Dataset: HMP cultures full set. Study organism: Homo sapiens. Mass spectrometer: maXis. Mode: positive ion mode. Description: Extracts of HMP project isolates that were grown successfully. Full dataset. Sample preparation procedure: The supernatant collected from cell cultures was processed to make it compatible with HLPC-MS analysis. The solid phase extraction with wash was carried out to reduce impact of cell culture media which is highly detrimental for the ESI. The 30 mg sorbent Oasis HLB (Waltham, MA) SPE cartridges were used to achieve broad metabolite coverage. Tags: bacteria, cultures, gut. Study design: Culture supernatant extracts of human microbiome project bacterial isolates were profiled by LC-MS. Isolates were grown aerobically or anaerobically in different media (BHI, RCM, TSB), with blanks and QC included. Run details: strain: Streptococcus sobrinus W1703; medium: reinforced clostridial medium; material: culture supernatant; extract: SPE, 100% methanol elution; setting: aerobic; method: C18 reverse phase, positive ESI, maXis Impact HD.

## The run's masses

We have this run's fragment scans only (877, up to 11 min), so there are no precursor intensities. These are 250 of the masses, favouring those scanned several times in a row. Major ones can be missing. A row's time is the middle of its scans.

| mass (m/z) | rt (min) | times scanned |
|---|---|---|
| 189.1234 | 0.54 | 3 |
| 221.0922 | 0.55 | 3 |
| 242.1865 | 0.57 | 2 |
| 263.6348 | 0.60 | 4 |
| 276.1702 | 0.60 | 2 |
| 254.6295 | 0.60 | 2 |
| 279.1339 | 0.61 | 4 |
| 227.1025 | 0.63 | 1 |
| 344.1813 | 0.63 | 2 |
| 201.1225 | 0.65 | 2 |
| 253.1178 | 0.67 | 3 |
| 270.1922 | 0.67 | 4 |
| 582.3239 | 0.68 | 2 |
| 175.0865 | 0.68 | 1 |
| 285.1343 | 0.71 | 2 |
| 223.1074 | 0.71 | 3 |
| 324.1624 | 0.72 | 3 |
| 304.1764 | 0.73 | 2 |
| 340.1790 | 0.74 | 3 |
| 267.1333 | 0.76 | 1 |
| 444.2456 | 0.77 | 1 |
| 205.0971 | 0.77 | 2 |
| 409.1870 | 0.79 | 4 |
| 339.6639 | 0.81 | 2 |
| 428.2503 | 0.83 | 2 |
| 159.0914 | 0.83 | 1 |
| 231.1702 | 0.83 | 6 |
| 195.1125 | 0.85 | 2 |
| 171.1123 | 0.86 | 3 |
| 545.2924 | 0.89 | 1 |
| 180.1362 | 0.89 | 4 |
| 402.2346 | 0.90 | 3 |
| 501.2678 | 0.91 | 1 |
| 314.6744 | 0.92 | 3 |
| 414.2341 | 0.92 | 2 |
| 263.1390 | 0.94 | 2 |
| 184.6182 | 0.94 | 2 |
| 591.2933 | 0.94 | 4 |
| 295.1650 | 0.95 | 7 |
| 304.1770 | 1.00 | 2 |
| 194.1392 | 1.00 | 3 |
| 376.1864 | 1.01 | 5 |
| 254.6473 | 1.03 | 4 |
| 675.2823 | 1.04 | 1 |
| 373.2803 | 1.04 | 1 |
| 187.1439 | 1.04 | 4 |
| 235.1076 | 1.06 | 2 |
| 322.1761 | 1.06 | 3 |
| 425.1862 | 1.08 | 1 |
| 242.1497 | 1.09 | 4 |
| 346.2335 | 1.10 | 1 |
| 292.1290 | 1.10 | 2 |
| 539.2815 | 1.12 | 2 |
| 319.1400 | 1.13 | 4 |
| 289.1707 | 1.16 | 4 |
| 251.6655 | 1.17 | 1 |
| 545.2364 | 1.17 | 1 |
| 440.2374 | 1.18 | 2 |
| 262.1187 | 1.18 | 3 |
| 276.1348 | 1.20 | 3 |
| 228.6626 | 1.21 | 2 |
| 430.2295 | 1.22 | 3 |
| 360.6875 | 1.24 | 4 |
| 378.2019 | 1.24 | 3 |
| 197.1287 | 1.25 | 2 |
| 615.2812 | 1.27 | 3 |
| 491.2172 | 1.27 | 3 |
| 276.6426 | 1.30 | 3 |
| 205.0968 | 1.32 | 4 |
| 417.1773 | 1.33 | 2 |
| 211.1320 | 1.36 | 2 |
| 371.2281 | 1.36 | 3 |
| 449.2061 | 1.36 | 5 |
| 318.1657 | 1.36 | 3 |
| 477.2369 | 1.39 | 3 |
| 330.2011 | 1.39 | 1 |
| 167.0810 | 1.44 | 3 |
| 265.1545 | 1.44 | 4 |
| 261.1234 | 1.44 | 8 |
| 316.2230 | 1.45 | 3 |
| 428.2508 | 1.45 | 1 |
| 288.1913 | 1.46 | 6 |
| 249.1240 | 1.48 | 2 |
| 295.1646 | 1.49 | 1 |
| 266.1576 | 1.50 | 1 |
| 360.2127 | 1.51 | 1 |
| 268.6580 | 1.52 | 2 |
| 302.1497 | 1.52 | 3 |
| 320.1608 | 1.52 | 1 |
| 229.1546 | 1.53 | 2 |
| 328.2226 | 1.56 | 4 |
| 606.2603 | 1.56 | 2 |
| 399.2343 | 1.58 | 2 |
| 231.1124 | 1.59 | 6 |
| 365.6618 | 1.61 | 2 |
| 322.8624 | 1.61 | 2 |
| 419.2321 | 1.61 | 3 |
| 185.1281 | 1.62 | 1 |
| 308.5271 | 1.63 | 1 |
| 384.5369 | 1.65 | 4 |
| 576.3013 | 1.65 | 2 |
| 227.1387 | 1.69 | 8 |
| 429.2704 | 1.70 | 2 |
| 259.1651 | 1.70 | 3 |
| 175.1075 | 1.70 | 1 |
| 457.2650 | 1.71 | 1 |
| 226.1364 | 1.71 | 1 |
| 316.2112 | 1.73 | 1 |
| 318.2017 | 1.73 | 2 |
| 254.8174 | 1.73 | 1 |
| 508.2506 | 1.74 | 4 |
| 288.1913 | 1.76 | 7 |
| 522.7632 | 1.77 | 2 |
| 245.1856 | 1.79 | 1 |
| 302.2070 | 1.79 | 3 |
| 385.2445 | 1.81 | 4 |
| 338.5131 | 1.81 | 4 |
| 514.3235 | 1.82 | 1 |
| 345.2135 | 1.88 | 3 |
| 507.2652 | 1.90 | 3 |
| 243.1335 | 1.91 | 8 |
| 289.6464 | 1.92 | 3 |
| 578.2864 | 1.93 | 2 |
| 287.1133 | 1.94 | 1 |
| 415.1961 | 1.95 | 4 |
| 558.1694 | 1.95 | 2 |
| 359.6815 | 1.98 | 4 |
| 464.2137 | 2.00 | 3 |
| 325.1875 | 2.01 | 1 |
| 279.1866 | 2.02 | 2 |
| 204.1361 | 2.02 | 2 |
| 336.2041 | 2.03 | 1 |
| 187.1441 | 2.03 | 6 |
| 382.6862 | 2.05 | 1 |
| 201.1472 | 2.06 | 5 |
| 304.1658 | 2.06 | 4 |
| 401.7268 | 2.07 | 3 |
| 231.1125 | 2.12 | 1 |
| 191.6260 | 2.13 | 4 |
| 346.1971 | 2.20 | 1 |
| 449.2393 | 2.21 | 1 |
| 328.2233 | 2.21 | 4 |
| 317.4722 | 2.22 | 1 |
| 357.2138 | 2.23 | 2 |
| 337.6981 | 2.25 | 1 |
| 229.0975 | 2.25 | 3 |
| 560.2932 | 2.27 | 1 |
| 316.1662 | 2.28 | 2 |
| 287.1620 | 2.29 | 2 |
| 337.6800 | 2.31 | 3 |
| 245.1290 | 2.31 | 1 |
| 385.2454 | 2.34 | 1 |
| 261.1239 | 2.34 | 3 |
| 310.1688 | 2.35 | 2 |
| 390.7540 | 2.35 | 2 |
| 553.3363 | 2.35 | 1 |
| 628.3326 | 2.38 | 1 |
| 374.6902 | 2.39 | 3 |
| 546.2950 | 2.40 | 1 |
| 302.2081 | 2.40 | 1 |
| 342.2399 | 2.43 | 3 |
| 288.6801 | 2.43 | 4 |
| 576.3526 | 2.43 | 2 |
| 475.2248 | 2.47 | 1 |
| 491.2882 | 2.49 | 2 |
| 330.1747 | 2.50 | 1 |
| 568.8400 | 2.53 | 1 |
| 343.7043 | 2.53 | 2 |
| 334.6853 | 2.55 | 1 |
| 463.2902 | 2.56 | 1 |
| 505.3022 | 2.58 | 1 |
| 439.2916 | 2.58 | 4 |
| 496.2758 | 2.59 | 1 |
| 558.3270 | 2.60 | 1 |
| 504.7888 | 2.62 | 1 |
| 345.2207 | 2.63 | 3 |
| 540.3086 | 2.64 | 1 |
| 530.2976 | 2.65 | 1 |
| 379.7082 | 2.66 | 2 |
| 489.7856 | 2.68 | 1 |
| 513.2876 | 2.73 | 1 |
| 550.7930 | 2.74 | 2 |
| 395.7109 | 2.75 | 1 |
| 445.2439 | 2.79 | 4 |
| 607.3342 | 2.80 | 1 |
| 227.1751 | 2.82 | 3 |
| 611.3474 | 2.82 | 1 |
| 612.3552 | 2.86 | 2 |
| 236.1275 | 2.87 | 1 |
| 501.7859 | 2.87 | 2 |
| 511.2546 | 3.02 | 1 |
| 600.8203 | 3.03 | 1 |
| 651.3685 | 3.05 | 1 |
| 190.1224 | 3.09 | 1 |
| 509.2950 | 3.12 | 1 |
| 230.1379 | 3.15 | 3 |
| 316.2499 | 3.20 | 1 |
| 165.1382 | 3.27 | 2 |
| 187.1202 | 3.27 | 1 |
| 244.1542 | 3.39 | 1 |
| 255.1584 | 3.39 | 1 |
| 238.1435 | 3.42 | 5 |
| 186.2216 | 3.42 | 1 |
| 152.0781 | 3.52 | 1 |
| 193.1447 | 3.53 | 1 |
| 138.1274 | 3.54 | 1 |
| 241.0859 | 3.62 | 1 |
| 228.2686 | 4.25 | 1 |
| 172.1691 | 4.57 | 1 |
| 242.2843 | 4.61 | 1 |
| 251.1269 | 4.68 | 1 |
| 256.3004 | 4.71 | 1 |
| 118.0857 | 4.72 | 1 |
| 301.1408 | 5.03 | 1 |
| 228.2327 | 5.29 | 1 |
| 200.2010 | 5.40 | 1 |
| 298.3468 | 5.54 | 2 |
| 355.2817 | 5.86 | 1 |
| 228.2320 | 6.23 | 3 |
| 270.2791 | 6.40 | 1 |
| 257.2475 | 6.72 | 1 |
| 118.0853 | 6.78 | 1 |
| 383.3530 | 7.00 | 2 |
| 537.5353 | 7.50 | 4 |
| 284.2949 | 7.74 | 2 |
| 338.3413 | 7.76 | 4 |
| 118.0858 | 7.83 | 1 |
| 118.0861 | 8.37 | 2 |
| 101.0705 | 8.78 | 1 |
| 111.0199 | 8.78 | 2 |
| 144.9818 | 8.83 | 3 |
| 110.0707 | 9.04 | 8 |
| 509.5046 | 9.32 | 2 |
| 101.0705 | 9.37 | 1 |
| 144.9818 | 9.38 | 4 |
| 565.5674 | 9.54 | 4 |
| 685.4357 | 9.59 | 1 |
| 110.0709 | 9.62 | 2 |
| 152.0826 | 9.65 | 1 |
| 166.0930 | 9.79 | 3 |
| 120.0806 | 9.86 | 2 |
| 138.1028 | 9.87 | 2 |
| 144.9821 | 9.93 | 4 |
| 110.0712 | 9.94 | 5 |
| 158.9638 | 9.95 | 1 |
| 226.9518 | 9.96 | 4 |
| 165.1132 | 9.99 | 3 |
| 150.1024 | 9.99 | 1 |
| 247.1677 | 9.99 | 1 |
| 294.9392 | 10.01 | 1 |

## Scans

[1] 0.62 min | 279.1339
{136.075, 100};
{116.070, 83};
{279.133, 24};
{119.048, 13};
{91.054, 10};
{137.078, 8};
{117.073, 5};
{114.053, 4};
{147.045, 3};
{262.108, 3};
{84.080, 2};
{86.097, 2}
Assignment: [M+H]+, C14H18N2O4, C(N)(Cc1ccc(O)cc1)C(=O)N1CCCC1C(=O)O, tyrosyl-proline [level 2].
Peaks: 84.080 C5H10N+ loss of C9H9NO4 | 86.097 C5H12N+ loss of C9H7NO4 | 91.054 C7H7+ benzyl/tropylium | 116.070 C5H10NO2+ loss of C9H9NO2 | 119.048 C8H7O+ loss of C6H12N2O3 | 136.075 C8H10NO+ tyrosine immonium | 147.045 C9H7O2+ loss of C5H12N2O2 | 262.108 C14H16NO4+ loss of NH3 | 279.133 C14H19N2O4+ (precursor)

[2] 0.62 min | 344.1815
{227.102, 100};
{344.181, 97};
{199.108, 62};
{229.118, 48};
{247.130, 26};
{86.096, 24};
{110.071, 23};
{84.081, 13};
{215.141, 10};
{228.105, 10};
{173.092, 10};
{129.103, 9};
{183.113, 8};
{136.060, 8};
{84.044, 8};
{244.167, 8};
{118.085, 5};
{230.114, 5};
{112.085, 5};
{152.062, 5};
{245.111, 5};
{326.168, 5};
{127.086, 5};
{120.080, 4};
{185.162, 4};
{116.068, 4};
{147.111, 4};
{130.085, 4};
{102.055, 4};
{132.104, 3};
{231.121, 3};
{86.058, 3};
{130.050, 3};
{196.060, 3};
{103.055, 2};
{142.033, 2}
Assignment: [M+H]+ of C15H25N3O6; a weak lead is Pro-Glu-Val, CC(C)C(NC(=O)C(CCC(=O)O)NC(=O)C1CCCN1)C(=O)O or something close to it. (p = 0.62). Class: Carboxylic acids and derivatives.
Peaks: 84.044 C4H6NO+ | 84.081 C5H10N+ | 86.096 C5H12N+ | 110.071 C5H8N3+ | 118.085 C5H12NO2+ | 127.086 C6H11N2O+ | 136.060 C4H10NO4+ | 147.111 C6H15N2O2+ loss of C9H11NO4 | 173.092 C7H13N2O3+ loss of C8H13NO3 | 183.113 C9H15N2O2+ loss of C6H11NO4 | 199.108 C9H15N2O3+ loss of C6H11NO3 | 215.141 C13H17N3+• | 227.102 C10H15N2O4+ loss of C5H11NO2 | 229.118 C10H17N2O4+ loss of C5H9NO2 | 245.111 C10H17N2O5+ loss of C5H9NO | 247.130 C10H19N2O5+ loss of C5H7NO | 326.168 C15H24N3O5+ loss of H2O | 344.181 C15H26N3O6+ (precursor)

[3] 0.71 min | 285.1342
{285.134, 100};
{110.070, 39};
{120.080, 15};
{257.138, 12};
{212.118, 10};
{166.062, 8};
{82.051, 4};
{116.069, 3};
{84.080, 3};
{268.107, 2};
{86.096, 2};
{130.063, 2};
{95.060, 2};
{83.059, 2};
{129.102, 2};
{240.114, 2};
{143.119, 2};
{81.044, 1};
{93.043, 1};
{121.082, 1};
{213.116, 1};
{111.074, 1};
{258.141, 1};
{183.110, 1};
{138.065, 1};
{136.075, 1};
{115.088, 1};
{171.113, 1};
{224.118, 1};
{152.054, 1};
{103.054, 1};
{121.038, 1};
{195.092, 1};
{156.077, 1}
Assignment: [M+H]+ of C15H16N4O2; a weak lead is CYCLO(-HIS-PHE), O=C1NC(Cc2cnc[nH]2)C(=O)NC1Cc1ccccc1 or something close to it. (p = 0.70). Class: Carboxylic acids and derivatives.
Peaks: 83.059 C4H7N2+ | 84.080 C5H10N+ | 86.096 C5H12N+ loss of C10H5N3O2 | 95.060 C5H7N2+ loss of C10H10N2O2 | 110.070 C5H8N3+ loss of C10H9NO2 | 116.069 C5H10NO2+ loss of C10H7N3 | 130.063 C9H8N+ loss of C6H9N3O2 | 240.114 C14H14N3O+ loss of CH3NO | 257.138 C14H17N4O+ loss of CO | 268.107 C15H14N3O2+ loss of NH3 | 285.134 C15H17N4O2+ (precursor)

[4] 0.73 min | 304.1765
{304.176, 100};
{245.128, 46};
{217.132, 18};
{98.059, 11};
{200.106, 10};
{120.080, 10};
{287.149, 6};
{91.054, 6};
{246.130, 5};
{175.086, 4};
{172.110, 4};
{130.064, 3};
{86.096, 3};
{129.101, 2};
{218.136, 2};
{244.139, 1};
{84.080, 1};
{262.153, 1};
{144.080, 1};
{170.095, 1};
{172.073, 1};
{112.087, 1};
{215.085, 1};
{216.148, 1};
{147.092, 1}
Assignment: Likely N=C(N)NCCCC1NC(=O)C(Cc2ccccc2)NC1=O or a close isomer (C15H21N5O2, [M+H]+). (p = 0.74). Class: Carboxylic acids and derivatives.
Peaks: 86.096 C5H12N+ | 91.054 C7H7+ | 98.059 C5H8NO+ | 130.064 C9H8N+ loss of C6H14N4O2 | 172.110 C12H14N+ loss of C3H8N4O2 | 175.086 C10H11N2O+ loss of C5H11N3O | 200.106 C13H14NO+ loss of C2H8N4O | 217.132 C13H17N2O+ loss of C2H5N3O | 245.128 C14H17N2O2+ loss of CH5N3 | 287.149 C15H19N4O2+ loss of NH3 | 304.176 C15H22N5O2+ (precursor)

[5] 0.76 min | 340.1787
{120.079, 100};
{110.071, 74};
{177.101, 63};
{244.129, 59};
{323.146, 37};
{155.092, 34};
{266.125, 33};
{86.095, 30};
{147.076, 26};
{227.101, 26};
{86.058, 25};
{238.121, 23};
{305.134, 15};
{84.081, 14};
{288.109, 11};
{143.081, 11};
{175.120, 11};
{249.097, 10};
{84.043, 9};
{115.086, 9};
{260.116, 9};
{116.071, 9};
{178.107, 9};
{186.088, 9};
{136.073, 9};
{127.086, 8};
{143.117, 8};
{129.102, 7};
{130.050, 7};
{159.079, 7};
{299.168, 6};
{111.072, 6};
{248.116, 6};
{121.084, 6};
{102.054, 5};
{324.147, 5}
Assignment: [M+H]+ of C18H21N5O2; a weak lead is Alogliptin, Cn1c(=O)cc(N2CCCC(N)C2)n(Cc2ccccc2C#N)c1=O or something close to it. A better scan would help confirm this. (p = 0.58).
Candidates for C18H21N5O2 [M+H]+, with the chance of each: Alogliptin, Cn1c(=O)cc(N2CCCC(N)C2)n(Cc2ccccc2C#N)c1=O: 33% | not listed: 67%
Peaks: 84.043 C4H6NO+ | 84.081 C5H10N+ | 86.095 C5H12N+ | 102.054 C4H8NO2+ | 110.071 C5H8N3+ | 115.086 C5H11N2O+ | 116.071 C5H10NO2+ | 127.086 C6H11N2O+ | 143.081 C6H11N2O2+ loss of C12H11N3 | 143.117 C7H15N2O+ loss of C11H7N3O | 155.092 C6H11N4O+ loss of C12H11NO | 177.101 C10H13N2O+ loss of C8H9N3O | 238.121 C16H16NO+ loss of C2H6N4O | 248.116 C16H14N3+ loss of C2H8N2O2 | 260.116 C17H14N3+

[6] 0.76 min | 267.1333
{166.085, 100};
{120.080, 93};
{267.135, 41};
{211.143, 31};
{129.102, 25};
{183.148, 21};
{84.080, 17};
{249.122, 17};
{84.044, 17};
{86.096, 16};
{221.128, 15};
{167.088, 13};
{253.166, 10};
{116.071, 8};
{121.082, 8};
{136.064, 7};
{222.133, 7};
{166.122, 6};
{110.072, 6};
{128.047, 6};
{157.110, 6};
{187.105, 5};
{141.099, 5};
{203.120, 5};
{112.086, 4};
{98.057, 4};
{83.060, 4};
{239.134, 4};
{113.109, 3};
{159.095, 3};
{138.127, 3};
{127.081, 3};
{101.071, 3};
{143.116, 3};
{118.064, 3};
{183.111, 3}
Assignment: [M+H]+ of C13H18N2O4; a weak lead is H-Thr-Phe-OH, CC(O)C(N)C(=O)NC(Cc1ccccc1)C(=O)O or something close to it. (p = 0.60). Class: Carboxylic acids and derivatives.
Candidates for C13H18N2O4 [M+H]+, with the chance of each: H-Thr-Phe-OH, CC(O)C(N)C(=O)NC(Cc1ccccc1)C(=O)O: 26% | not listed: 74%
Peaks: 84.044 C4H6NO+ loss of C9H13NO3 | 84.080 C5H10N+ loss of C8H9NO4 | 86.096 C5H12N+ loss of C8H7NO4 | 116.071 C5H10NO2+ loss of C8H9NO2 | 166.085 C9H12NO2+ loss of C4H7NO2 | 166.122 C10H16NO+ loss of C3H3NO3 | 183.148 C10H19N2O+ loss of C3O3 | 211.143 C11H19N2O2+ loss of C2O2 | 221.128 C12H17N2O2+ loss of CH2O2 | 249.122 C13H17N2O3+ loss of H2O | 267.135 C13H19N2O4+ (precursor)

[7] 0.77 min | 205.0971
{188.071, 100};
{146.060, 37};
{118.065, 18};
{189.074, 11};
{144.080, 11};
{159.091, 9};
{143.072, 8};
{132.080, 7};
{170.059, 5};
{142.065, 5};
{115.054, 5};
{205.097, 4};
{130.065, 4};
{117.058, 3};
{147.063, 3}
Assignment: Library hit: Tryptophan; C11H12N2O2; [M+H]+; NC(Cc1c[nH]c2ccccc12)C(=O)O. Could also be O=C(O)CNCc1c[nH]c2ccccc12.
Peaks: 115.054 C9H7+ loss of C2H6N2O2 | 118.065 C8H8N+ loss of C3H5NO2 | 130.065 C9H8N+ loss of C2H5NO2 | 132.080 C9H10N+ loss of C2H3NO2 | 142.065 C10H8N+ loss of CH5NO2 | 144.080 C10H10N+ loss of CH3NO2 | 146.060 C9H8NO+ loss of C2H5NO | 159.091 C10H11N2+ loss of CH2O2 | 170.059 C11H8NO+ loss of H2O + NH3 | 188.071 C11H10NO2+ loss of NH3 | 205.097 C11H13N2O2+ (precursor)

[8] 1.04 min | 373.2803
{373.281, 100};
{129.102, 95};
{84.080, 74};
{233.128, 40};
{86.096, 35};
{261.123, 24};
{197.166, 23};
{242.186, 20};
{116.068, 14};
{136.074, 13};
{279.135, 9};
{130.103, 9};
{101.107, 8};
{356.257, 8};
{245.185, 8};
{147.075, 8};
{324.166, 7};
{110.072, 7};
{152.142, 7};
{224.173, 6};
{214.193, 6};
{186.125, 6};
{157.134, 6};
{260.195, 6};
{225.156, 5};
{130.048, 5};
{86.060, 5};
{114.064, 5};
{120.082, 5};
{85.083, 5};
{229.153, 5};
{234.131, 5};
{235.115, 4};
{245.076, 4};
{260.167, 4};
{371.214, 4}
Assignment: [M+H]+ of C18H36N4O4; a weak lead is Leu-Lys-Leu, CC(C)CC(N)C(=O)NC(CCCCN)C(=O)NC(CC(C)C)C(=O)O or something close to it. (p = 0.51).
Peaks: 84.080 C5H10N+ | 86.060 C4H8NO+ | 86.096 C5H12N+ | 101.107 C5H13N2+ | 136.074 C8H10NO+ | 147.075 C5H11N2O3+ | 152.142 C10H18N+ | 157.134 C8H17N2O+ | 224.173 C12H22N3O+ loss of C6H15NO3 | 225.156 C7H21N4O4+ loss of C11H16 | 229.153 C11H21N2O3+ loss of C7H16N2O | 242.186 C12H24N3O2+ loss of C6H13NO2 | 245.185 C12H25N2O3+ loss of C6H12N2O | 260.195 C12H26N3O3+ loss of C6H11NO | 373.281 C18H37N4O4+ (precursor)

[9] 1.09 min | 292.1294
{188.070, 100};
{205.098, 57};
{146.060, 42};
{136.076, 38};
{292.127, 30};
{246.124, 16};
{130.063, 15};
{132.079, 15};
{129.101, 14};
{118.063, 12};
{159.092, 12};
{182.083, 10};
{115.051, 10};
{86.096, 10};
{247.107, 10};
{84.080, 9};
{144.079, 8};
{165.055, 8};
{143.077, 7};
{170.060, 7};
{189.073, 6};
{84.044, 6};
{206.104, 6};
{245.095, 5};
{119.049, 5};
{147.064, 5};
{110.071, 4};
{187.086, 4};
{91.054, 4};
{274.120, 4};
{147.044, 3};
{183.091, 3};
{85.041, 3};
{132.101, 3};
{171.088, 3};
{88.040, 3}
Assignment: Likely NC(CO)C(=O)NC(Cc1c[nH]c2ccccc12)C(=O)O or a close isomer (C14H17N3O4, [M+H]+). (p = 0.73). Class: Carboxylic acids and derivatives.
Peaks: 84.044 C4H6NO+ | 84.080 C5H10N+ | 86.096 C5H12N+ | 110.071 C5H8N3+ loss of C9H10O4 | 119.049 C8H7O+ loss of C6H11N3O3 | 132.079 C9H10N+ loss of C5H8N2O4 | 136.076 C8H10NO+ loss of C6H8N2O3 | 146.060 C9H8NO+ loss of C5H10N2O3 | 165.055 C9H9O3+ loss of C5H9N3O | 170.060 C11H8NO+ loss of C3H10N2O3 | 182.083 C12H10N2+• | 188.070 C11H10NO2+ loss of C3H8N2O2 | 205.098 C11H13N2O2+ loss of C3H5NO2 | 246.124 C13H16N3O2+ loss of CH2O2 | 247.107 C13H15N2O3+ loss of CH3NO | 292.127 C14H18N3O4+ (precursor)

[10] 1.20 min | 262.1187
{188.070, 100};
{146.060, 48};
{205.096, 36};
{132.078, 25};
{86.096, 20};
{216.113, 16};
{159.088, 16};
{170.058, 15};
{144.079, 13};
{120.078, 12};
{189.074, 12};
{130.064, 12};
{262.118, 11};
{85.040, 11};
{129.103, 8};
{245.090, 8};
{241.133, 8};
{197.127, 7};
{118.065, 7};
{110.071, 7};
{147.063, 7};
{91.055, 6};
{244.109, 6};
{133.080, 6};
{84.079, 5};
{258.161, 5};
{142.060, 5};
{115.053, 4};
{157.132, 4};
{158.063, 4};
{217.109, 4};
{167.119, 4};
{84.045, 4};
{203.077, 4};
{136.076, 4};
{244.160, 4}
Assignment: [M+H]+ of C13H15N3O3; a weak lead is Glycyl-tryptophan, NCC(=O)NC(Cc1c[nH]c2ccccc12)C(=O)O or something close to it. (p = 0.67). Class: Carboxylic acids and derivatives.
Peaks: 84.045 C4H6NO+ loss of C9H10N2O2 | 85.040 C3H5N2O+ loss of C10H11NO2 | 86.096 C5H12N+ loss of C8H4N2O3 | 91.055 C7H7+ loss of C6H9N3O3 | 110.071 C5H8N3+ loss of C8H8O3 | 115.053 C9H7+ loss of C4H9N3O3 | 118.065 C8H8N+ loss of C5H8N2O3 | 130.064 C9H8N+ loss of C4H8N2O3 | 142.060 C5H8N3O2+ loss of C8H8O | 144.079 C10H10N+ loss of C3H6N2O3 | 146.060 C9H8NO+ loss of C4H8N2O2 | 170.058 C11H8NO+ loss of C2H8N2O2 | 188.070 C11H10NO2+ loss of C2H6N2O | 205.096 C11H13N2O2+ loss of C2H3NO | 216.113 C12H14N3O+ loss of CH2O2 | 244.109 C13H14N3O2+ loss of H2O | 245.090 C13H13N2O3+ loss of NH3 | 262.118 C13H16N3O3+ (precursor)

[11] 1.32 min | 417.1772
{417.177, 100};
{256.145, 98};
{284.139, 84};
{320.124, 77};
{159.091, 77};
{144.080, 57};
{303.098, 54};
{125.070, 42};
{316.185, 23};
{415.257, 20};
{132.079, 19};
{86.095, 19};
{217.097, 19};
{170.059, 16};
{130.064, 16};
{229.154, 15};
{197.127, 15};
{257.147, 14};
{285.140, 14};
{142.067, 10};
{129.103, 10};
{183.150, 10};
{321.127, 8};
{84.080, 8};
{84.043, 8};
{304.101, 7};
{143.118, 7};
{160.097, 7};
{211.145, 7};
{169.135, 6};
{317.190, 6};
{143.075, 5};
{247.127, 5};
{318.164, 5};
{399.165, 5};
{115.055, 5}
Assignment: Likely O=C(O)CC(NC(=O)C(Cc1c[nH]c2ccccc12)NC(=O)C1CCCN1)C(=O)O or a close isomer (C20H24N4O6, [M+H]+). (p = 0.77).
Peaks: 84.080 C5H10N+ | 125.070 C6H9N2O+ | 130.064 C9H8N+ | 132.079 C9H10N+ | 143.118 C7H15N2O+ | 144.080 C10H10N+ | 159.091 C10H11N2+ | 170.059 C11H8NO+ | 197.127 C10H17N2O2+ | 217.097 C12H13N2O2+ | 247.127 C10H19N2O5+ loss of C10H6N2O | 256.145 C15H18N3O+ loss of C5H7NO5 | 284.139 C16H18N3O2+ loss of C4H7NO4 | 303.098 C15H15N2O5+ loss of C5H10N2O | 399.165 C20H23N4O5+ loss of H2O | 417.177 C20H25N4O6+ (precursor)

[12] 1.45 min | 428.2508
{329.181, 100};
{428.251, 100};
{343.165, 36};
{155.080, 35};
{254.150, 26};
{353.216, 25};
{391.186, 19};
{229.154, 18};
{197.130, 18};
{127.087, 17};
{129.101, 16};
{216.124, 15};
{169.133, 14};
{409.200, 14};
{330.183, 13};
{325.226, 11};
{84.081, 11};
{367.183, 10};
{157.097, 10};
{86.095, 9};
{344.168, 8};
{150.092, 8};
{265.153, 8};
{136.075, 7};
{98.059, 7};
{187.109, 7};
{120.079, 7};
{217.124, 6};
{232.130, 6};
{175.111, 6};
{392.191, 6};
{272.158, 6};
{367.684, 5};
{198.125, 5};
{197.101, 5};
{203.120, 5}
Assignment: Likely CC(C)C(N)C(=O)N1CCCC1C(=O)NCC(=O)NC(C(=O)NCC(=O)O)C(C)C or a close isomer (C19H33N5O6, [M+H]+). (p = 0.71). Class: Polypeptides.
Peaks: 84.081 C5H10N+ | 86.095 C5H12N+ | 98.059 C5H8NO+ | 127.087 C6H11N2O+ | 136.075 C8H10NO+ | 150.092 C9H12NO+ | 155.080 C7H11N2O2+ | 157.097 C7H13N2O2+ | 169.133 C9H17N2O+ | 175.111 C12H15O+ | 197.101 C7H17O6+ | 229.154 C11H21N2O3+ loss of C8H13N3O3 | 254.150 C12H20N3O3+ loss of C7H14N2O3 | 265.153 C14H21N2O3+ loss of C5H13N3O3 | 272.158 C12H22N3O4+ loss of C7H12N2O2 | 329.181 C14H25N4O5+ loss of C5H9NO | 353.216 C17H29N4O4+ loss of C2H5NO2 | 367.183 C18H27N2O6+ loss of CH7N3 | 428.251 C19H34N5O6+ (precursor)

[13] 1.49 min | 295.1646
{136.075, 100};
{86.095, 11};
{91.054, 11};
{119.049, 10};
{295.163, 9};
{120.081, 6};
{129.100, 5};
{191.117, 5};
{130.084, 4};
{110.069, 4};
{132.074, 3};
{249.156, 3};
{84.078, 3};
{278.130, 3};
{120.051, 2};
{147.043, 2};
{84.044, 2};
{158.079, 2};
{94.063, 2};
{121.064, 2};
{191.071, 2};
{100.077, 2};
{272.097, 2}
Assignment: Level 3: C15H22N2O4 | [M+H]+ | H-Tyr-Leu-OH or isomer | CC(C)CC(NC(=O)C(N)Cc1ccc(O)cc1)C(=O)O Could also be H-Tyr-Ile-OH (CCC(C)C(NC(=O)C(N)Cc1ccc(O)cc1)C(=O)O). Class: Organic acids and derivatives > Carboxylic acids and derivatives.
Peaks: 84.044 C4H6NO+ | 86.095 C5H12N+ | 91.054 C7H7+ | 119.049 C8H7O+ loss of C7H16N2O3 | 121.064 C8H9O+ loss of C7H14N2O3 | 136.075 C8H10NO+ loss of C7H13NO3 | 295.163 C15H23N2O4+ (precursor)

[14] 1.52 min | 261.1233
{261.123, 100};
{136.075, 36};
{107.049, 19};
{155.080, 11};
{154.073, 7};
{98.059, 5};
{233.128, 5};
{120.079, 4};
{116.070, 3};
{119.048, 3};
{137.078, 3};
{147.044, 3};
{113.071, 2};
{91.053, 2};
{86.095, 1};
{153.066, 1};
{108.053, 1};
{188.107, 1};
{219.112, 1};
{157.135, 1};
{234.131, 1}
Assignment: Tentative: cyclo(tyrosyl-prolyl) (C14H16N2O3, [M+H]+), O=C1C(Cc2ccc(O)cc2)N=C(O)C2CCCN12, or a close isomer.
Peaks: 91.053 C7H7+ loss of C7H10N2O3 | 98.059 C5H8NO+ loss of C9H9NO2 | 107.049 C7H7O+ loss of C7H10N2O2 | 113.071 C5H9N2O+ loss of C9H8O2 | 119.048 C8H7O+ loss of C6H10N2O2 | 136.075 C8H10NO+ loss of C6H7NO2 | 147.044 C9H7O2+ loss of C5H10N2O | 153.066 C7H9N2O2+ loss of C7H8O | 154.073 C7H10N2O2+• | 155.080 C7H11N2O2+ loss of C7H6O | 188.107 C12H14NO+ loss of C2H3NO2 | 233.128 C13H17N2O2+ loss of CO | 261.123 C14H17N2O3+ (precursor)

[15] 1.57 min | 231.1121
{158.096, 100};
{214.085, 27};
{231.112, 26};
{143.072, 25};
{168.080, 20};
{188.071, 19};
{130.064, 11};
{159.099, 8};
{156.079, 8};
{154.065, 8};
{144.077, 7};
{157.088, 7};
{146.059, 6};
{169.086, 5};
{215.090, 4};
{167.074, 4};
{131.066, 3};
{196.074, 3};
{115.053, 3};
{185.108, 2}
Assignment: Tetrahydroharman-3-carboxylic acid, C13H14N2O2, [M+H]+, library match (level 2). SMILES CC1NC(C(=O)O)Cc2c1[nH]c1ccccc21. Belongs to Alkaloids and derivatives > Harmala alkaloids.
Peaks: 115.053 C9H7+ loss of C4H8N2O2 | 130.064 C9H8N+ indolylmethyl (quinolinium) | 143.072 C10H9N+• | 146.059 C9H8NO+ loss of C4H7NO | 154.065 C11H8N+ loss of C2H7NO2 | 156.079 C11H10N+ loss of C2H5NO2 | 158.096 C11H12N+ loss of C2H3NO2 | 168.080 C12H10N+ loss of CH5NO2 | 185.108 C12H13N2+ loss of CH2O2 | 188.071 C11H10NO2+ loss of C2H5N | 196.074 C13H10NO+ loss of H2O + NH3 | 214.085 C13H12NO2+ loss of NH3 | 231.112 C13H15N2O2+ (precursor)

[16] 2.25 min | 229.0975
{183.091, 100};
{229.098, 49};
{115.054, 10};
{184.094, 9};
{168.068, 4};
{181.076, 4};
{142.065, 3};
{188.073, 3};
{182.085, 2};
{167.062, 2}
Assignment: [M+H]+ of C13H12N2O2, probably CC1=NC(C(=O)O)Cc2c1[nH]c1ccccc21. (p = 0.72).
Candidates for C13H12N2O2 [M+H]+, with the chance of each: CC1=NC(C(=O)O)Cc2c1[nH]c1ccccc21: 72% | not listed: 28%
Peaks: 115.054 C9H7+ loss of C4H6N2O2 | 183.091 C12H11N2+ loss of CH2O2 | 229.098 C13H13N2O2+ (precursor)

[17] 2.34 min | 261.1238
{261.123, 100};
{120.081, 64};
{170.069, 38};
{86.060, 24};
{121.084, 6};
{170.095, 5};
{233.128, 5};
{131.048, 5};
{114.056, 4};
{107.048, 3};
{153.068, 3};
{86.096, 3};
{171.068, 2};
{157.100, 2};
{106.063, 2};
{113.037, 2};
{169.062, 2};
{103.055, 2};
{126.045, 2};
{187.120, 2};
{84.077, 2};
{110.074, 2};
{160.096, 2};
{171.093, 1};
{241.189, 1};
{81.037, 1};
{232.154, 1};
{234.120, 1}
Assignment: Formula C14H16N2O3, ion [M+H]+. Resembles cyclo(Phe-4-Hyp) (O=C1NC(Cc2ccccc2)C(=O)N2CC(O)CC12) but not peak for peak; possibly an isomer.
Peaks: 131.048 C9H7O+ loss of C5H10N2O2 | 170.069 C7H10N2O3+• | 233.128 C13H17N2O2+ loss of CO | 261.123 C14H17N2O3+ (precursor)

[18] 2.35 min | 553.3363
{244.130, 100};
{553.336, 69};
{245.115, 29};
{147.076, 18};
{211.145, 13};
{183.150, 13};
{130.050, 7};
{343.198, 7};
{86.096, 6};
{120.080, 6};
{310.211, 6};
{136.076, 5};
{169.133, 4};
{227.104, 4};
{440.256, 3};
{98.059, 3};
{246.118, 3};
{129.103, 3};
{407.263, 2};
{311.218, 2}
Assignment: [M+H]+ of C26H44N6O7; a weak lead is CC(C)CC(N)C(=O)N1CCCC1C(=O)NC(C(=O)N1CCCC1C(=O)NC(CCC(N)=O)C(=O)O)C(C)C or something close to it. (p = 0.58).
Peaks: 86.096 C5H12N+ | 130.050 C5H8NO3+ | 136.076 C8H10NO+ | 147.076 C5H11N2O3+ | 169.133 C9H17N2O+ | 183.150 C10H19N2O+ | 310.211 C16H28N3O3+ | 553.336 C26H45N6O7+ (precursor)

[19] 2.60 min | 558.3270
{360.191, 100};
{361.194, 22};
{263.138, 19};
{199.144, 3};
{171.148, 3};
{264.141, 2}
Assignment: Likely CC(C)C(N)C(=O)NC(C(=O)N1CCCC1C(=O)N1CCCC1C(=O)NC(Cc1ccccc1)C(=O)O)C(C)C or a close isomer (C29H43N5O6, [M+H]+). (p = 0.78).
Peaks: 263.138 C14H19N2O3+ | 360.191 C19H26N3O4+ loss of C10H18N2O2

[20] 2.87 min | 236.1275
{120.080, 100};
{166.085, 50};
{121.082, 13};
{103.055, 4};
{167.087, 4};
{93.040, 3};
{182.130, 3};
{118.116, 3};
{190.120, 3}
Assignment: Phe-C4:0, C13H17NO3, [M+H]+, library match (level 2). SMILES c1(CC(NC(=O)CCC)C(=O)O)ccccc1.
Peaks: 103.055 C8H7+ loss of C5H11NO3 | 166.085 C9H12NO2+ loss of C4H6O

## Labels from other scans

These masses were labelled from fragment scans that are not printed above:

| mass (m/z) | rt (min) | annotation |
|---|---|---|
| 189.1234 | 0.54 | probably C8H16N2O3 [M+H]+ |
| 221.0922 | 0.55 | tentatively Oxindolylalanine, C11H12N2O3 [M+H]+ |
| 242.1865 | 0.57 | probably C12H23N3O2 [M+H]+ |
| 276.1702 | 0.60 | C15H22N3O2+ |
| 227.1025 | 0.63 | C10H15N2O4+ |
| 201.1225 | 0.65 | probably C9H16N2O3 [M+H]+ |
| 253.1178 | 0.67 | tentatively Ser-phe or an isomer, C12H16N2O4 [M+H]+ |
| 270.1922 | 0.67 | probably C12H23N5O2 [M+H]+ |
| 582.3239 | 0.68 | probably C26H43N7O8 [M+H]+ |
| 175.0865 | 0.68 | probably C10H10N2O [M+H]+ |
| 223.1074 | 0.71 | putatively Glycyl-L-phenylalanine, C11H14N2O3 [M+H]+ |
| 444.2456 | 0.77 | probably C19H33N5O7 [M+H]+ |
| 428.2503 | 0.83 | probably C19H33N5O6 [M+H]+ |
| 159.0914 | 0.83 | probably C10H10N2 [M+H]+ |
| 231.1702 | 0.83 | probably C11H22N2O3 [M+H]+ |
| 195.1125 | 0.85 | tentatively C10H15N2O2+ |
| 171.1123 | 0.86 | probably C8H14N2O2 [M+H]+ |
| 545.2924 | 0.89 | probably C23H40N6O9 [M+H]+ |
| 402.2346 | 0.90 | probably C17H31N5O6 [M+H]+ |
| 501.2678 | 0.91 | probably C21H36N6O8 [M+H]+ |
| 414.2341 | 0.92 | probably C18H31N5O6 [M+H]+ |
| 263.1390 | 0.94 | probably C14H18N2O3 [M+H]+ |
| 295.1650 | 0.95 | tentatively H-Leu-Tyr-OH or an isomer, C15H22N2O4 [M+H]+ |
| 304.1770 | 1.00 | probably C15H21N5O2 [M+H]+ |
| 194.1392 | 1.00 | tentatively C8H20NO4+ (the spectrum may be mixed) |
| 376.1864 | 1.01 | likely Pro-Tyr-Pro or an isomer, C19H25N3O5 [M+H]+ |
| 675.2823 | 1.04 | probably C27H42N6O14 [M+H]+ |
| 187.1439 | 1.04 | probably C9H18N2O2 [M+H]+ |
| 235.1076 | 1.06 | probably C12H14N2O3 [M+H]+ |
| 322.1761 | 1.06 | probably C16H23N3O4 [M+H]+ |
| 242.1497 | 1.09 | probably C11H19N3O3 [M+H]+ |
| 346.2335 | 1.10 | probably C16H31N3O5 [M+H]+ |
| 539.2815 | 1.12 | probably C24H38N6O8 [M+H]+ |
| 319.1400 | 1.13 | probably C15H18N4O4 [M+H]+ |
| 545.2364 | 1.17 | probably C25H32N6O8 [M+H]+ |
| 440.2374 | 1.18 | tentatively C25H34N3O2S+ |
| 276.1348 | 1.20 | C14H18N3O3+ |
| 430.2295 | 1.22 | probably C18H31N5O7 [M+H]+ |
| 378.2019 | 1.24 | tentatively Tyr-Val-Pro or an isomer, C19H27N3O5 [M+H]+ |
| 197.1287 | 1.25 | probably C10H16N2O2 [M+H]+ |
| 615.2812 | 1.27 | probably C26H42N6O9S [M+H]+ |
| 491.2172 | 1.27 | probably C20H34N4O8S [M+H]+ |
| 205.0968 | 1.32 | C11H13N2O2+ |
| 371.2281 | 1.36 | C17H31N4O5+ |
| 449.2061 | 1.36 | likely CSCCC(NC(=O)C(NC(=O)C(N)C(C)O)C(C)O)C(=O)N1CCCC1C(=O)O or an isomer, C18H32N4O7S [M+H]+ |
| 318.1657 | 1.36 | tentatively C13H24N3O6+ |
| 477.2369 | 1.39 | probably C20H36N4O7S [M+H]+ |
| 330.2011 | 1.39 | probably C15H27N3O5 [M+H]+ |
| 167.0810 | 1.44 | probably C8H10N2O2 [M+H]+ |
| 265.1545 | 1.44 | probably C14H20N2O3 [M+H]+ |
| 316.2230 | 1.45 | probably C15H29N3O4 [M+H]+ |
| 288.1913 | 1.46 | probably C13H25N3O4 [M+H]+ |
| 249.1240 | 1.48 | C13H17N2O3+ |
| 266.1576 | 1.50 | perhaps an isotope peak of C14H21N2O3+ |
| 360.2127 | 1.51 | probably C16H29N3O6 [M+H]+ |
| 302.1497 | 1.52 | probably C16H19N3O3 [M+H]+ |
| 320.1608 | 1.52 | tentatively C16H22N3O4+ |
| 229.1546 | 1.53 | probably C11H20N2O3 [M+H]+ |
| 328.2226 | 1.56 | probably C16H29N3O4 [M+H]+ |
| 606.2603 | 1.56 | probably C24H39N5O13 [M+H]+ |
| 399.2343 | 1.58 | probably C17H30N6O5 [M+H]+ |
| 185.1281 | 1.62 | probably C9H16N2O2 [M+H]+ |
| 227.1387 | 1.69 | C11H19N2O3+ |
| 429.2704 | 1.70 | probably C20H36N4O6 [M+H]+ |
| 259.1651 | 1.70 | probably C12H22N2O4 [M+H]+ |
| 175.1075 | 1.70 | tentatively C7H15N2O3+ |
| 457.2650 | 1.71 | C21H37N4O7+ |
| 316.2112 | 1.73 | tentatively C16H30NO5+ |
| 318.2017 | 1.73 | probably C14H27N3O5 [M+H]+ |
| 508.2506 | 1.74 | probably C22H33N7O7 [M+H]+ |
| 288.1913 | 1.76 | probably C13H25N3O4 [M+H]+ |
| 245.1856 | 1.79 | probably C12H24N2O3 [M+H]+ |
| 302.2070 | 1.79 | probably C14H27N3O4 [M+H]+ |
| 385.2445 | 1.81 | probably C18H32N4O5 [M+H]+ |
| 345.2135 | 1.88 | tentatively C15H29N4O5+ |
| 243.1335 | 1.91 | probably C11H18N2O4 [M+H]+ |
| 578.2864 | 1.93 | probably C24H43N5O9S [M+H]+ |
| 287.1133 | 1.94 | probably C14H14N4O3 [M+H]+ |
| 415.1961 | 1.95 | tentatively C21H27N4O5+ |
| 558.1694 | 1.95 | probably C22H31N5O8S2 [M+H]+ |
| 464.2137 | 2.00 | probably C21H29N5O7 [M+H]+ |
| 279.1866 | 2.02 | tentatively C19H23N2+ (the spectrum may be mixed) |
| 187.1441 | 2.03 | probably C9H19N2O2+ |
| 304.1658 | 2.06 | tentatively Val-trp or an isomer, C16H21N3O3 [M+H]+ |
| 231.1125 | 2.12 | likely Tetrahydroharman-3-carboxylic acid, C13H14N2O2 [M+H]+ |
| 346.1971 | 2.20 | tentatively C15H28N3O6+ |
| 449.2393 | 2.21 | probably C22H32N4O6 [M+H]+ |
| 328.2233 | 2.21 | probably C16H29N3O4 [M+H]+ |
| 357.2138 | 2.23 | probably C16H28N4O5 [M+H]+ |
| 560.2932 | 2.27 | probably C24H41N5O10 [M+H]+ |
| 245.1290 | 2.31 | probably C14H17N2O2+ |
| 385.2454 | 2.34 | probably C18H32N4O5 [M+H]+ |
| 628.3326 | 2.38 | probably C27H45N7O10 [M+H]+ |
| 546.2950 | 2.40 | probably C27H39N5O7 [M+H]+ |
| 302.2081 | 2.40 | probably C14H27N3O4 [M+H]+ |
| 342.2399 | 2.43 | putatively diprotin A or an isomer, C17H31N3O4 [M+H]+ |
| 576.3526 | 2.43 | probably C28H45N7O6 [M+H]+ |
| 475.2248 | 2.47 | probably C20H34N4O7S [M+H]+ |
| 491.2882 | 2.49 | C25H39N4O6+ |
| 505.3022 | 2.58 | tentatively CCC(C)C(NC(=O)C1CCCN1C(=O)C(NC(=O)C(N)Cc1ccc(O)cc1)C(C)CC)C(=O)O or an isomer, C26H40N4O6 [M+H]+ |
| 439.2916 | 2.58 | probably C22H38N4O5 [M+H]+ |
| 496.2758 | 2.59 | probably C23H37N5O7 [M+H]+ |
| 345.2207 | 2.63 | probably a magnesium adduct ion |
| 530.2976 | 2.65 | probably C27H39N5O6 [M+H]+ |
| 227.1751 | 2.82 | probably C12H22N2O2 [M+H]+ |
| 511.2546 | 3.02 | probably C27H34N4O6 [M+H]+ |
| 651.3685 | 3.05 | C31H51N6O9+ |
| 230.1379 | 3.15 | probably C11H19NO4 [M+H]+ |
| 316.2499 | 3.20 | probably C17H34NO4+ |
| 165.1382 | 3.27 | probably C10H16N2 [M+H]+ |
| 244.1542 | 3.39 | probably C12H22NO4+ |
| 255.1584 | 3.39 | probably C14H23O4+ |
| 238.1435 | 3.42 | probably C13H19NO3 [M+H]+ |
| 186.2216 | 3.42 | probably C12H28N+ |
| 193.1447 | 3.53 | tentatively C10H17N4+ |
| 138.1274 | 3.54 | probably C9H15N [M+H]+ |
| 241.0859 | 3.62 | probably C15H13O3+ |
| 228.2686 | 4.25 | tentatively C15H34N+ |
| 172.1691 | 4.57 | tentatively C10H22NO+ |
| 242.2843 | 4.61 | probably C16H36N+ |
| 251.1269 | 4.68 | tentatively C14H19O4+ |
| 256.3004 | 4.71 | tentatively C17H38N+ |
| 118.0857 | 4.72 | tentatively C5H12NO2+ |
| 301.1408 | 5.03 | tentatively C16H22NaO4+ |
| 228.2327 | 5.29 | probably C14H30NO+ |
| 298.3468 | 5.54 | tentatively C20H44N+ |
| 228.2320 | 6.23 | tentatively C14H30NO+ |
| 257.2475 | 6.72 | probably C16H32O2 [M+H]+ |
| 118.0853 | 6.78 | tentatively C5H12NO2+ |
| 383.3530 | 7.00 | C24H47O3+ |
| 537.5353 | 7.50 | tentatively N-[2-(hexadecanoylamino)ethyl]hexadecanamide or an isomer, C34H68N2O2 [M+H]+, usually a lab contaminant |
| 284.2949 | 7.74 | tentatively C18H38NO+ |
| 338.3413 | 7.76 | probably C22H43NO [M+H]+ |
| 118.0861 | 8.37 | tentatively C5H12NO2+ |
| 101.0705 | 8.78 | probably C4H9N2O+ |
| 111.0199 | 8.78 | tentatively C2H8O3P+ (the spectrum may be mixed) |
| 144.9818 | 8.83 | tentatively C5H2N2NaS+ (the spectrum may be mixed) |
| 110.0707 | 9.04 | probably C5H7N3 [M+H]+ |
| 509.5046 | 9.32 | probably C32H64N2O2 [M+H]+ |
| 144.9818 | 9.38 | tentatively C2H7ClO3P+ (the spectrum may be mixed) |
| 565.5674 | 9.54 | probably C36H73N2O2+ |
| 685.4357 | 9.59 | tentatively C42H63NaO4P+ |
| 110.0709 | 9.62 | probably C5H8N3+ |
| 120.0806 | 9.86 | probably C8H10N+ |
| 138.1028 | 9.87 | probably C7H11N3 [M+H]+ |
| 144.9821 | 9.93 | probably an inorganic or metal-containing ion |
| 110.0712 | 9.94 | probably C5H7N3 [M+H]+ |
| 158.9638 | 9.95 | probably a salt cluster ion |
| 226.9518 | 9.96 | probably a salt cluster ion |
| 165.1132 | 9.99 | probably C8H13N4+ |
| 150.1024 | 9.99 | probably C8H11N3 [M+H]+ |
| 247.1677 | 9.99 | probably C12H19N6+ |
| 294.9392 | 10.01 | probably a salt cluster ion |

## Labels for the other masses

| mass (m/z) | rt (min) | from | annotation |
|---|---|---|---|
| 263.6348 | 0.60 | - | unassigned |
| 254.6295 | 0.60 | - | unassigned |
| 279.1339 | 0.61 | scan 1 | putatively tyrosyl-proline, C14H18N2O4 [M+H]+ |
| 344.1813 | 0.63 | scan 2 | tentatively Pro-Glu-Val or an isomer, C15H25N3O6 [M+H]+ |
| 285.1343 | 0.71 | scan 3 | tentatively CYCLO(-HIS-PHE) or an isomer, C15H16N4O2 [M+H]+ |
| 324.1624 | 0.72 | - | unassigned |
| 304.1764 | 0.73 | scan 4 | likely N=C(N)NCCCC1NC(=O)C(Cc2ccccc2)NC1=O or an isomer, C15H21N5O2 [M+H]+ |
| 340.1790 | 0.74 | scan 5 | tentatively Alogliptin or an isomer, C18H21N5O2 [M+H]+ |
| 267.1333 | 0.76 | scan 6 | tentatively H-Thr-Phe-OH or an isomer, C13H18N2O4 [M+H]+ |
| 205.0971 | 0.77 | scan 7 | putatively Tryptophan or an isomer, C11H12N2O2 [M+H]+ |
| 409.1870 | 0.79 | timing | probably [2M+H]+ of the molecule that gives 205.0971 (putatively Tryptophan or an isomer) |
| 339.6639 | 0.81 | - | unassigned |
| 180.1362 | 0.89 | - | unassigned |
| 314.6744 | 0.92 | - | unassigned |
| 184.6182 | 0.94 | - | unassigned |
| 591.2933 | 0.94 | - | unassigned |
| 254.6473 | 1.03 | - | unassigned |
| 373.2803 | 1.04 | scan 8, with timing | tentatively Leu-Lys-Leu or an isomer, C18H36N4O4 [M+H]+, though it may just be [2M+H]+ of the molecule that gives 187.1439 (C9H18N2O2) |
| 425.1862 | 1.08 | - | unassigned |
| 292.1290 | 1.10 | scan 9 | likely NC(CO)C(=O)NC(Cc1c[nH]c2ccccc12)C(=O)O or an isomer, C14H17N3O4 [M+H]+ |
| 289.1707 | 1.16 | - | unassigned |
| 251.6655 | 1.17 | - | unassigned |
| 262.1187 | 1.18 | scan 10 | tentatively Glycyl-tryptophan or an isomer, C13H15N3O3 [M+H]+ |
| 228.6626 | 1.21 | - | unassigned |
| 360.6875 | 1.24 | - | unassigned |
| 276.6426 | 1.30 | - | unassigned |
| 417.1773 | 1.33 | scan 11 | likely O=C(O)CC(NC(=O)C(Cc1c[nH]c2ccccc12)NC(=O)C1CCCN1)C(=O)O or an isomer, C20H24N4O6 [M+H]+ |
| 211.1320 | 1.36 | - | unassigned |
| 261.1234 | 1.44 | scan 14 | tentatively cyclo(tyrosyl-prolyl) or an isomer, C14H16N2O3 [M+H]+ |
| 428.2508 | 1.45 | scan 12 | likely CC(C)C(N)C(=O)N1CCCC1C(=O)NCC(=O)NC(C(=O)NCC(=O)O)C(C)C or an isomer, C19H33N5O6 [M+H]+ |
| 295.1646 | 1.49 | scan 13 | tentatively H-Tyr-Leu-OH or an isomer, C15H22N2O4 [M+H]+ |
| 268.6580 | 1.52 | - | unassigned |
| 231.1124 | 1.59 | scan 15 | putatively Tetrahydroharman-3-carboxylic acid, C13H14N2O2 [M+H]+ |
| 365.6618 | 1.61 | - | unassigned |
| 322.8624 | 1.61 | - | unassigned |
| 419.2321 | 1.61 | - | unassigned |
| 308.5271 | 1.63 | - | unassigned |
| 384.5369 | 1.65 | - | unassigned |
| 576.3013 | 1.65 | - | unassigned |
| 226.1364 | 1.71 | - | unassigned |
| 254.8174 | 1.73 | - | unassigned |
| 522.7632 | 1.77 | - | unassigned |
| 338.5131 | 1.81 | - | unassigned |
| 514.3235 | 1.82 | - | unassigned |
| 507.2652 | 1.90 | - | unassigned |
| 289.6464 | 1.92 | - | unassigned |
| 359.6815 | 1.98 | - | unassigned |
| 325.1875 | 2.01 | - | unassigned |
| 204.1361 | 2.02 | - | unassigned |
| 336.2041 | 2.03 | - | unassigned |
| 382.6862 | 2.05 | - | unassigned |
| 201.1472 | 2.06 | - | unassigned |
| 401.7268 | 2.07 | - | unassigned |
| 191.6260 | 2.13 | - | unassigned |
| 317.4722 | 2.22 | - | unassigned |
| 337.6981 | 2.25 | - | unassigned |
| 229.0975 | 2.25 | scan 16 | likely CC1=NC(C(=O)O)Cc2c1[nH]c1ccccc21, C13H12N2O2 [M+H]+ |
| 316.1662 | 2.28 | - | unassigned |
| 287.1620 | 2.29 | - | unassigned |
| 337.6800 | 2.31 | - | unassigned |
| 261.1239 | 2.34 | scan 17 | tentatively cyclo(Phe-4-Hyp) or an isomer, C14H16N2O3 [M+H]+ |
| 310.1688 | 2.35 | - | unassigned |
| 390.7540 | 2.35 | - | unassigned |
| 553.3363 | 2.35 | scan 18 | tentatively CC(C)CC(N)C(=O)N1CCCC1C(=O)NC(C(=O)N1CCCC1C(=O)NC(CCC(N)=O)C(=O)O)C(C)C or an isomer, C26H44N6O7 [M+H]+ |
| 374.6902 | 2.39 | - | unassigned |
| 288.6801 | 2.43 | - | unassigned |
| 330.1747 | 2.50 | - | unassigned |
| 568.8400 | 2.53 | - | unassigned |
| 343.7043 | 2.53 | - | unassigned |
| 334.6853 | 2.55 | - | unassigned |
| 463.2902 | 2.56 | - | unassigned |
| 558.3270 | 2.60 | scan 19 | likely CC(C)C(N)C(=O)NC(C(=O)N1CCCC1C(=O)N1CCCC1C(=O)NC(Cc1ccccc1)C(=O)O)C(C)C or an isomer, C29H43N5O6 [M+H]+ |
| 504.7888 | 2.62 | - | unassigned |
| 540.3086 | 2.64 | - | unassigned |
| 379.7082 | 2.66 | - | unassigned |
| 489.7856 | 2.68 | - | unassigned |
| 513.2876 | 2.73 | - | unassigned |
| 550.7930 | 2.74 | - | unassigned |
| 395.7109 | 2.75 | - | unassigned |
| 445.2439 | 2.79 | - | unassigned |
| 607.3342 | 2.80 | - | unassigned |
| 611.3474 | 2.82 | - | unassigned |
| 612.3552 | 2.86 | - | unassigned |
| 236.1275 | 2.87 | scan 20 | putatively Phe-C4:0, C13H17NO3 [M+H]+ |
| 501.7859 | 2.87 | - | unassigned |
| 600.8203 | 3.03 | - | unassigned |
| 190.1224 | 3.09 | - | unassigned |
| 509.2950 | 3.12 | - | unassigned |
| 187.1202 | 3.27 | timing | probably [M+Na]+ of the molecule that gives 165.1382 (C10H16N2) |
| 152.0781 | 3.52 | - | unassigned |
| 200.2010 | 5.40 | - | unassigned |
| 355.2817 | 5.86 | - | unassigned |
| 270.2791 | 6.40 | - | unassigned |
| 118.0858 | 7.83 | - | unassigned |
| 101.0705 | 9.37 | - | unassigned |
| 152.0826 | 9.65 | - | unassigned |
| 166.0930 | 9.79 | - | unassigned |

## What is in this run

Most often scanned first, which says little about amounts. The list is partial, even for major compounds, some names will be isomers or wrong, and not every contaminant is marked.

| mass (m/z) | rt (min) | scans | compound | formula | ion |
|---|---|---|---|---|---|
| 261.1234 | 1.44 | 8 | tentatively cyclo(tyrosyl-prolyl) or an isomer | C14H16N2O3 | [M+H]+ |
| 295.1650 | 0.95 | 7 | tentatively H-Leu-Tyr-OH or an isomer | C15H22N2O4 | [M+H]+ |
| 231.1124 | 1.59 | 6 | putatively Tetrahydroharman-3-carboxylic acid | C13H14N2O2 | [M+H]+ |
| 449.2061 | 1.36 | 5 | likely CSCCC(NC(=O)C(NC(=O)C(N)C(C)O)C(C)O)C(=O)N1CCCC1C(=O)O or an isomer | C18H32N4O7S | [M+H]+ |
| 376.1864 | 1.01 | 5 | likely Pro-Tyr-Pro or an isomer | C19H25N3O5 | [M+H]+ |
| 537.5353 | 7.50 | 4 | tentatively N-[2-(hexadecanoylamino)ethyl]hexadecanamide or an isomer, usually a lab contaminant | C34H68N2O2 | [M+H]+ |
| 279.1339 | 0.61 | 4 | putatively tyrosyl-proline | C14H18N2O4 | [M+H]+ |
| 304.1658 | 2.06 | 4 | tentatively Val-trp or an isomer | C16H21N3O3 | [M+H]+ |
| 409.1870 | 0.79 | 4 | putatively Tryptophan or an isomer | C11H12N2O2 | probably [2M+H]+ |
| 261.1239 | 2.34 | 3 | tentatively cyclo(Phe-4-Hyp) or an isomer | C14H16N2O3 | [M+H]+ |
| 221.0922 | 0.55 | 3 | tentatively Oxindolylalanine | C11H12N2O3 | [M+H]+ |
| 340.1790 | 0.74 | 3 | tentatively Alogliptin or an isomer | C18H21N5O2 | [M+H]+ |
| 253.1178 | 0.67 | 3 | tentatively Ser-phe or an isomer | C12H16N2O4 | [M+H]+ |
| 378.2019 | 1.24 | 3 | tentatively Tyr-Val-Pro or an isomer | C19H27N3O5 | [M+H]+ |
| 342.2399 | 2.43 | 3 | putatively diprotin A or an isomer | C17H31N3O4 | [M+H]+ |
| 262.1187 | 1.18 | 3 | tentatively Glycyl-tryptophan or an isomer | C13H15N3O3 | [M+H]+ |
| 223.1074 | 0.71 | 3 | putatively Glycyl-L-phenylalanine | C11H14N2O3 | [M+H]+ |
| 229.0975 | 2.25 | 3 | likely CC1=NC(C(=O)O)Cc2c1[nH]c1ccccc21 | C13H12N2O2 | [M+H]+ |
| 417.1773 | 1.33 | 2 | likely O=C(O)CC(NC(=O)C(Cc1c[nH]c2ccccc12)NC(=O)C1CCCN1)C(=O)O or an isomer | C20H24N4O6 | [M+H]+ |
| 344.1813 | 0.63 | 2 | tentatively Pro-Glu-Val or an isomer | C15H25N3O6 | [M+H]+ |
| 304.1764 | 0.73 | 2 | likely N=C(N)NCCCC1NC(=O)C(Cc2ccccc2)NC1=O or an isomer | C15H21N5O2 | [M+H]+ |
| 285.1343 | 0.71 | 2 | tentatively CYCLO(-HIS-PHE) or an isomer | C15H16N4O2 | [M+H]+ |
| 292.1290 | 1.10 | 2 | likely NC(CO)C(=O)NC(Cc1c[nH]c2ccccc12)C(=O)O or an isomer | C14H17N3O4 | [M+H]+ |
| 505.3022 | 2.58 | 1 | tentatively CCC(C)C(NC(=O)C1CCCN1C(=O)C(NC(=O)C(N)Cc1ccc(O)cc1)C(C)CC)C(=O)O or an isomer | C26H40N4O6 | [M+H]+ |
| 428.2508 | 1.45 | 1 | likely CC(C)C(N)C(=O)N1CCCC1C(=O)NCC(=O)NC(C(=O)NCC(=O)O)C(C)C or an isomer | C19H33N5O6 | [M+H]+ |
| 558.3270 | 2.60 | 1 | likely CC(C)C(N)C(=O)NC(C(=O)N1CCCC1C(=O)N1CCCC1C(=O)NC(Cc1ccccc1)C(=O)O)C(C)C or an isomer | C29H43N5O6 | [M+H]+ |
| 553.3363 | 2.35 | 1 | tentatively CC(C)CC(N)C(=O)N1CCCC1C(=O)NC(C(=O)N1CCCC1C(=O)NC(CCC(N)=O)C(=O)O)C(C)C or an isomer | C26H44N6O7 | [M+H]+ |
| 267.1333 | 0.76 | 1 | tentatively H-Thr-Phe-OH or an isomer | C13H18N2O4 | [M+H]+ |
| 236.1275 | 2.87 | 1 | putatively Phe-C4:0 | C13H17NO3 | [M+H]+ |
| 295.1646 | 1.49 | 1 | tentatively H-Tyr-Leu-OH or an isomer | C15H22N2O4 | [M+H]+ |